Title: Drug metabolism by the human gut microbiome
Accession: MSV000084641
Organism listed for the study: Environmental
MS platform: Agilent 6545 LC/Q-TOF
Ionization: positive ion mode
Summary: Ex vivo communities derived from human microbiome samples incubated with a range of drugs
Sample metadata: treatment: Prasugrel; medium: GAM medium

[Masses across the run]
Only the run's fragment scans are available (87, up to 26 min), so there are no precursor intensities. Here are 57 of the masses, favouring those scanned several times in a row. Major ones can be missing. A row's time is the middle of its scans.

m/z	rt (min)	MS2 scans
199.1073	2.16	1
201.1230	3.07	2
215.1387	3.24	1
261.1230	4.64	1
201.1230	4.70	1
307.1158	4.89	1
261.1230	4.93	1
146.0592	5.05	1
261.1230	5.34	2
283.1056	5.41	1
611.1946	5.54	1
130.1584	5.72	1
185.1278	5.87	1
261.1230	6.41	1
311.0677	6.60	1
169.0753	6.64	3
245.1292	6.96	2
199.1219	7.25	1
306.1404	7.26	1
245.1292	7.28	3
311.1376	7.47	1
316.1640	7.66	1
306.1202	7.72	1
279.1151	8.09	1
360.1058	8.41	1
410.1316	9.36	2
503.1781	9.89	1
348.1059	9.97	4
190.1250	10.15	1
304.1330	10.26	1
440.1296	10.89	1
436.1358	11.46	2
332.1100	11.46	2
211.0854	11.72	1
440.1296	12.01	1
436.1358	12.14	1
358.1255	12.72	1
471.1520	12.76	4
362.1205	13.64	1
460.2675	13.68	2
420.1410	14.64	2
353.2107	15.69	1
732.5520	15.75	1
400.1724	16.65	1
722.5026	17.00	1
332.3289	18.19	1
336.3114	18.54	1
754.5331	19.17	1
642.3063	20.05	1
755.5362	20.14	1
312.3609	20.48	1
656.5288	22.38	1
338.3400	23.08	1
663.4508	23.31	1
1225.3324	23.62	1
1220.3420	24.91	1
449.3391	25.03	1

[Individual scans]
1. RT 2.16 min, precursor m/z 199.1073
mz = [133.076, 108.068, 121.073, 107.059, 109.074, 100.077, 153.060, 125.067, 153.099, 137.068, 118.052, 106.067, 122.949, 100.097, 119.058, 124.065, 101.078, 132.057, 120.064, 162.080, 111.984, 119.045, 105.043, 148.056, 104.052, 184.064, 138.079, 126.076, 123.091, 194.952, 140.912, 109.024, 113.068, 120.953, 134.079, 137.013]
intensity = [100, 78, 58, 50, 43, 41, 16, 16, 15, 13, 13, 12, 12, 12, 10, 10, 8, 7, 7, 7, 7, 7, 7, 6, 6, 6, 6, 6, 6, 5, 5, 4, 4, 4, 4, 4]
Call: Ion C9H15N2O3+, likely [M+H]+ of C9H14N2O3; structure open.
Structure candidates for C9H14N2O3 [M+H]+, most likely first: 2-Methyl-3-(2',3',4'-trihydroxybutyl)pyrazine, Cc1nccnc1CC(O)C(O)CO, p=45%; other, p=55%
Fragment ions: m/z 107.059 C6H7N2+ loss of C3H8O3; m/z 109.074 C6H9N2+ loss of C3H6O3; m/z 119.045 C3H7N2O3+ loss of C6H8; m/z 120.064 C4H10NO3+ loss of C5H5N; m/z 123.091 C7H11N2+ loss of C2H4O3; m/z 133.076 C8H9N2+

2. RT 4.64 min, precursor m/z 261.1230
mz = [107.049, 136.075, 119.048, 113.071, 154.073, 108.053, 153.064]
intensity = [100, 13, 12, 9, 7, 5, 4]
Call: C14H16N2O3, [M+H]+: cyclo(tyrosyl-prolyl) or an isomer (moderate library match). c1cc(O)ccc1CC1NC(=O)C2CCCN2C1=O. (Organic acids and derivatives / Carboxylic acids and derivatives).
Fragment ions: m/z 107.049 C7H7O+; m/z 113.071 C5H9N2O+; m/z 119.048 C8H7O+; m/z 136.075 C8H10NO+; m/z 153.064 C7H9N2O2+

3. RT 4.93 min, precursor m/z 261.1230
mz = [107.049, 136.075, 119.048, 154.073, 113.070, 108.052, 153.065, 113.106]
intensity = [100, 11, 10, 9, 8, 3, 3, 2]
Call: [M+H]+ of C14H16N2O3. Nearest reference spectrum cyclo(tyrosyl-prolyl), O=C1NC(Cc2ccc(O)cc2)C(=O)N2CCCC12; the fit is partial, so an isomer is as likely. Class: Organic acids and derivatives / Carboxylic acids and derivatives.
Fragment ions: m/z 107.049 C7H7O+; m/z 113.070 C5H9N2O+; m/z 119.048 C8H7O+; m/z 136.075 C8H10NO+; m/z 153.065 C7H9N2O2+

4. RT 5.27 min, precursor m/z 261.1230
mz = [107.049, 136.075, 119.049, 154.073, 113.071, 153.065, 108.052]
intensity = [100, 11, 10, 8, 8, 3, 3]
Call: Tentative: cyclo(tyrosyl-prolyl) (C14H16N2O3, [M+H]+), c1cc(O)ccc1CC1NC(=O)C2CCCN2C1=O, or a close isomer. Belongs to Organic acids and derivatives / Carboxylic acids and derivatives.
Fragment ions: m/z 107.049 C7H7O+; m/z 113.071 C5H9N2O+; m/z 119.049 C8H7O+; m/z 136.075 C8H10NO+; m/z 153.065 C7H9N2O2+

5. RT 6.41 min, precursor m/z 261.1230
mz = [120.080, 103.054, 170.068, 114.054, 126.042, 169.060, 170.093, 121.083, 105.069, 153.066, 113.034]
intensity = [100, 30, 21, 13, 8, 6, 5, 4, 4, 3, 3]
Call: [M+H]+ of C14H16N2O3. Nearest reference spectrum cyclo(Phe-4-Hyp), C12CC(O)CN1C(=O)C(Cc1ccccc1)NC2=O; the fit is partial, so an isomer is as likely.
Fragment ions: m/z 103.054 C8H7+; m/z 105.069 C8H9+; m/z 113.034 C4H5N2O2+; m/z 114.054 C5H8NO2+; m/z 120.080 C8H10N+; m/z 153.066 C7H9N2O2+; m/z 169.060 C7H9N2O3+ loss of C7H8

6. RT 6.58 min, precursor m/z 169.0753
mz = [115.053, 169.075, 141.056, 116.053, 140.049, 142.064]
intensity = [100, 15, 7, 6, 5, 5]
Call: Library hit: Norharman; C11H8N2; [M+H]+; c1ccc2c(c1)[nH]c1cnccc12. Class: Organoheterocyclic compounds > Indoles and derivatives.
Fragment ions: m/z 115.053 C9H7+ loss of C2H2N2; m/z 140.049 C10H6N+ loss of CH3N; m/z 142.064 C10H8N+ loss of HCN; m/z 169.075 C11H9N2+ (precursor)

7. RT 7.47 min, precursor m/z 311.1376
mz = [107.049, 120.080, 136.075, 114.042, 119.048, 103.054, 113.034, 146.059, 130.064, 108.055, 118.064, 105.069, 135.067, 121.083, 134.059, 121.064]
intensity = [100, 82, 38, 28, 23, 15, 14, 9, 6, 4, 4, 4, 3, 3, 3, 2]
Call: Likely cyclo(L-Tyr-Phe), O=C1NC(Cc2ccc(O)cc2)C(=O)NC1Cc1ccccc1 or a close isomer (C18H18N2O3, [M+H]+). Class: Carboxylic acids and derivatives.
Fragment ions: m/z 103.054 C8H7+; m/z 107.049 C7H7O+; m/z 113.034 C4H5N2O2+; m/z 119.048 C8H7O+; m/z 120.080 C8H10N+; m/z 130.064 C9H8N+; m/z 136.075 C8H10NO+; m/z 146.059 C9H8NO+

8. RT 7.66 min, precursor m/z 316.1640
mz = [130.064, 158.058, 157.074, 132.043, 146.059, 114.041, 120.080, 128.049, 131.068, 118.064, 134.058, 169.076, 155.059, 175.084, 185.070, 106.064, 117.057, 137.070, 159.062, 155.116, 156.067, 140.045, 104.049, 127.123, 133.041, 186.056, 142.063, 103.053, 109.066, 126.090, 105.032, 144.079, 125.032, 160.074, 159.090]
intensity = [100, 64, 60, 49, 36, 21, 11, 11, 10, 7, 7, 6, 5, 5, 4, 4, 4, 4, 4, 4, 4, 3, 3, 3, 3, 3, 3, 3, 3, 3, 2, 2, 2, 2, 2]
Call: Ion C17H22N3O3+, likely [M+H]+ of C17H21N3O3; structure open. Class: Indoles and derivatives.
Structure candidates for C17H21N3O3 [M+H]+, most likely first: CC(C)CC1NC(=O)C2CC3(O)c4ccccc4NC3N2C1=O, p=46%; CC(C)CC1NC(=O)C2CC3c4ccccc4NC3(O)N2C1=O (in silico), p=4%; CCC(C)C1NC(=O)C2CC3(O)c4ccccc4NC3N2C1=O (in silico), p=3%; other, p=47%
Fragment ions: m/z 106.064 C7H8N+; m/z 118.064 C8H8N+; m/z 120.080 C8H10N+; m/z 128.049 C9H6N+; m/z 130.064 C9H8N+; m/z 132.043 C8H6NO+; m/z 134.058 C8H8NO+; m/z 146.059 C9H8NO+; m/z 155.059 C10H7N2+; m/z 157.074 C10H9N2+; m/z 158.058 C10H8NO+; m/z 169.076 C11H9N2+; m/z 185.070 C11H9N2O+

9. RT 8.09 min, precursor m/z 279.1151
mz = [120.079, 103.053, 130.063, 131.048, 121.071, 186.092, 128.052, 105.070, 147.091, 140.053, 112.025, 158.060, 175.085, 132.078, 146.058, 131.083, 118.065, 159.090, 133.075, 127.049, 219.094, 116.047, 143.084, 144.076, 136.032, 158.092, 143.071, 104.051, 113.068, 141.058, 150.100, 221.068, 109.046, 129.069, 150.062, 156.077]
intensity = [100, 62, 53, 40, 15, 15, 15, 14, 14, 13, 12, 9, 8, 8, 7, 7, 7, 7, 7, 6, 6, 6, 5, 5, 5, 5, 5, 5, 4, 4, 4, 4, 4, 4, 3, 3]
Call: Ion C14H19N2O2S+, likely [M+H]+ of C14H18N2O2S; structure open. Class: Carboxylic acids and derivatives.
Structure candidates for C14H18N2O2S [M+H]+, most likely first: 3-benzyl-6-(2-methylsulfanylethyl)piperazine-2,5-dione, CSCCC1NC(=O)C(Cc2ccccc2)NC1=O (in silico), p=21%; other, p=79%
Fragment ions: m/z 103.053 C8H7+; m/z 105.070 C8H9+; m/z 118.065 C8H8N+; m/z 120.079 C8H10N+; m/z 127.049 C5H7N2O2+; m/z 128.052 C6H10NS+; m/z 130.063 C9H8N+; m/z 131.048 C9H7O+; m/z 133.075 C8H9N2+; m/z 140.053 C7H10NS+; m/z 143.084 C11H11+; m/z 147.091 C9H11N2+; m/z 158.060 C10H8NO+; m/z 159.090 C10H11N2+; m/z 175.085 C10H11N2O+; m/z 186.092 C12H12NO+ loss of C2H7NOS; m/z 219.094 C12H15N2S+ loss of C2H4O2

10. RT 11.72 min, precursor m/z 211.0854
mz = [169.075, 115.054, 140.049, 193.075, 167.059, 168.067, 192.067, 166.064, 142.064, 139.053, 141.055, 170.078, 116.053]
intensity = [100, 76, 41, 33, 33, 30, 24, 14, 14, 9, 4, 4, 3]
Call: Ion C13H11N2O+, likely [M+H]+ of C13H10N2O; structure open.
Fragment ions: m/z 115.054 C9H7+ loss of C4H4N2O; m/z 139.053 C11H7+ loss of C2H4N2O; m/z 140.049 C10H6N+ loss of C3H5NO; m/z 142.064 C10H8N+ loss of C3H3NO; m/z 166.064 C12H8N+ loss of CH3NO; m/z 167.059 C11H7N2+ loss of C2H4O; m/z 169.075 C11H9N2+ loss of C2H2O; m/z 193.075 C13H9N2+ loss of H2O

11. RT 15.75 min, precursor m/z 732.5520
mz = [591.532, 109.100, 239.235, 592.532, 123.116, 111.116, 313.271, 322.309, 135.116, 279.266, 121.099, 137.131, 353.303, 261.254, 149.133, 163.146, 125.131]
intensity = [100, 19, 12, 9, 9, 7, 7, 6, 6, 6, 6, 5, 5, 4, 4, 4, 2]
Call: Level 3: PE 35:1 | C40H78NO8P | [M+H]+.
Fragment ions: m/z 109.100 C8H13+; m/z 111.116 C8H15+; m/z 121.099 C9H13+; m/z 123.116 C9H15+; m/z 135.116 C10H15+; m/z 137.131 C10H17+; m/z 239.235 C16H31O+; m/z 279.266 C19H35O+; m/z 313.271 C19H37O3+; m/z 322.309 C21H40NO+; m/z 353.303 C22H41O3+; m/z 591.532 C38H71O4+

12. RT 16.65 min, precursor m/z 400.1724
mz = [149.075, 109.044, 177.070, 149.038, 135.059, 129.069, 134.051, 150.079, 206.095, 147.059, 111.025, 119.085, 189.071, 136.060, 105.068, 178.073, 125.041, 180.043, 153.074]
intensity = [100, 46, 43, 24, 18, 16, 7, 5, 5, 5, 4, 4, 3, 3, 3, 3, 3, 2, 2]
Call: Ion C23H24F2NO3+; neutral C23H23F2NO3, RDBE 12; structure open.
Fragment ions: m/z 109.044 C7H6F+; m/z 129.069 C10H9+; m/z 135.059 C9H8F+; m/z 147.059 C10H8F+; m/z 149.075 C10H10F+; m/z 206.095 C15H12N+

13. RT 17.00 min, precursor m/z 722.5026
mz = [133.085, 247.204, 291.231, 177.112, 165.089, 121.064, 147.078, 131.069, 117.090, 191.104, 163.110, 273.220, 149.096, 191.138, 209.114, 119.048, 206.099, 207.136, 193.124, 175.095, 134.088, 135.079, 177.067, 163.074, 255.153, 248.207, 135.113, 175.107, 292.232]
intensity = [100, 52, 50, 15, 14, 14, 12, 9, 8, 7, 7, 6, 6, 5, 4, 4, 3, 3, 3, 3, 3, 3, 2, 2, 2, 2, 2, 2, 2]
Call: Tentatively CCCCCCCCCc1ccc(OCCOCCOCCOCCOCCOCCOCCOCCOCCOCCOCCO)cc1 or a related isomer (C37H68O12, [M+NH4]+). This scan alone may not settle the call.
Structure candidates for C37H68O12 [M+NH4]+, most likely first: CCCCCCCCCc1ccc(OCCOCCOCCOCCOCCOCCOCCOCCOCCOCCOCCO)cc1, p=28%; CCCCCCC(C)(C)c1ccc(OCCOCCOCCOCCOCCOCCOCCOCCOCCOCCOCCO)cc1, p=4%; CCC(C)CCC(CC)c1ccc(OCCOCCOCCOCCOCCOCCOCCOCCOCCOCCOCCO)cc1, p=3%; CCCCCC(C)(CC)c1ccc(OCCOCCOCCOCCOCCOCCOCCOCCOCCOCCOCCO)cc1, p=3%; other, p=62%
Fragment ions: m/z 117.090 C6H13O2+; m/z 121.064 C8H9O+; m/z 131.069 C6H11O3+; m/z 133.085 C6H13O3+; m/z 147.078 C10H11O+; m/z 149.096 C10H13O+; m/z 163.110 C11H15O+; m/z 165.089 C10H13O2+; m/z 177.112 C8H17O4+; m/z 247.204 C17H27O+; m/z 273.220 C19H29O+; m/z 291.231 C19H31O2+

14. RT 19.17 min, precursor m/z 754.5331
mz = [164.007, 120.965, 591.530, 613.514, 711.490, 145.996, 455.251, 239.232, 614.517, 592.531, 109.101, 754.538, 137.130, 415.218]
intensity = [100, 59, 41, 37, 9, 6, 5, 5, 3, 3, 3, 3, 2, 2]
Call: Ion C40H78NNaO8P+, likely [M+Na]+ of C40H78NO8P; structure open. Class: Glycerophospholipids.
Fragment ions: m/z 145.996 C2H6NNaO3P+; m/z 164.007 C2H8NNaO4P+; m/z 455.251 C22H41NaO6P+; m/z 613.514 C38H70NaO4+; m/z 711.490 C38H73NaO8P+ loss of C2H5N; m/z 754.538 C40H78NNaO8P+ (precursor)

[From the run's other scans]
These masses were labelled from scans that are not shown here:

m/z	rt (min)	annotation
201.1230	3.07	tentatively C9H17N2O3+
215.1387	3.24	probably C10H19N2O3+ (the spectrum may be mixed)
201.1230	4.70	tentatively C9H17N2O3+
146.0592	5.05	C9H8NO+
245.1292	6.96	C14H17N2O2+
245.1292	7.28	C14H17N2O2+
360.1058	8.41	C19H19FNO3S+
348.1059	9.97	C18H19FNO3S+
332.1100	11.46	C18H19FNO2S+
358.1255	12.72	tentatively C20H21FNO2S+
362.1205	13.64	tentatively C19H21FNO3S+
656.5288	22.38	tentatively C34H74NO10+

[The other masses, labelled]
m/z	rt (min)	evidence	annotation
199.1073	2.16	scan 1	probably C9H14N2O3 [M+H]+
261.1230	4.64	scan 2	tentatively cyclo(tyrosyl-prolyl) or an isomer, C14H16N2O3 [M+H]+
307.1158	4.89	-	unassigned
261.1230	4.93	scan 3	tentatively cyclo(tyrosyl-prolyl) or an isomer, C14H16N2O3 [M+H]+
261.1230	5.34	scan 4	tentatively cyclo(tyrosyl-prolyl) or an isomer, C14H16N2O3 [M+H]+
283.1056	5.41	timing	probably [M+Na]+ of the molecule that gives 261.1230 (tentatively cyclo(tyrosyl-prolyl) or an isomer)
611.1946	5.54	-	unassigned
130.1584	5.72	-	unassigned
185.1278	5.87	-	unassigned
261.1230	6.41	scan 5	tentatively cyclo(Phe-4-Hyp) or an isomer, C14H16N2O3 [M+H]+
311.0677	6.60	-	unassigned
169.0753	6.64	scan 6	putatively Norharman, C11H8N2 [M+H]+
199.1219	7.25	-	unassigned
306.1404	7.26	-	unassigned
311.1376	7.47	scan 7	likely cyclo(L-Tyr-Phe) or an isomer, C18H18N2O3 [M+H]+
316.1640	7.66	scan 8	probably C17H21N3O3 [M+H]+
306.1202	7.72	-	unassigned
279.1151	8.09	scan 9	probably C14H18N2O2S [M+H]+
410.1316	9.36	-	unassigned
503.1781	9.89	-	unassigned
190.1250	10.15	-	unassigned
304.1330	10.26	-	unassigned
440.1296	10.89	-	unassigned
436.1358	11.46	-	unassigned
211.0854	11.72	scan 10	probably C13H10N2O [M+H]+
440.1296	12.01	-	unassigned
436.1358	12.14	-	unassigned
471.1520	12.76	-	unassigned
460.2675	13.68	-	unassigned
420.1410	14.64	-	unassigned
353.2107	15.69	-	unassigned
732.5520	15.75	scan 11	PE 35:1, C40H78NO8P [M+H]+
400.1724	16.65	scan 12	C23H24F2NO3+
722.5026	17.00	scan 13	tentatively CCCCCCCCCc1ccc(OCCOCCOCCOCCOCCOCCOCCOCCOCCOCCOCCO)cc1 or an isomer, C37H68O12 [M+NH4]+, usually a lab contaminant
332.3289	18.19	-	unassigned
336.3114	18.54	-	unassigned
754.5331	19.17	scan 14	probably C40H78NO8P [M+Na]+
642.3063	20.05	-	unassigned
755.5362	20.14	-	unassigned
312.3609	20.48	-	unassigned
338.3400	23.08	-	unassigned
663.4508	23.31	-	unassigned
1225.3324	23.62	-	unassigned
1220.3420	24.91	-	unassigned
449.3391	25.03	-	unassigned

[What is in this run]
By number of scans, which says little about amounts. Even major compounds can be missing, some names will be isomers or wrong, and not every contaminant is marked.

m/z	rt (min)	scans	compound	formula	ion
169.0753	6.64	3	putatively Norharman	C11H8N2	[M+H]+
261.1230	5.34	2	tentatively cyclo(tyrosyl-prolyl) or an isomer	C14H16N2O3	[M+H]+
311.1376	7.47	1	likely cyclo(L-Tyr-Phe) or an isomer	C18H18N2O3	[M+H]+
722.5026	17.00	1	tentatively CCCCCCCCCc1ccc(OCCOCCOCCOCCOCCOCCOCCOCCOCCOCCOCCO)cc1 or an isomer, usually a lab contaminant	C37H68O12	[M+NH4]+
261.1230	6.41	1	tentatively cyclo(Phe-4-Hyp) or an isomer	C14H16N2O3	[M+H]+
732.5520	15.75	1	PE 35:1	C40H78NO8P	[M+H]+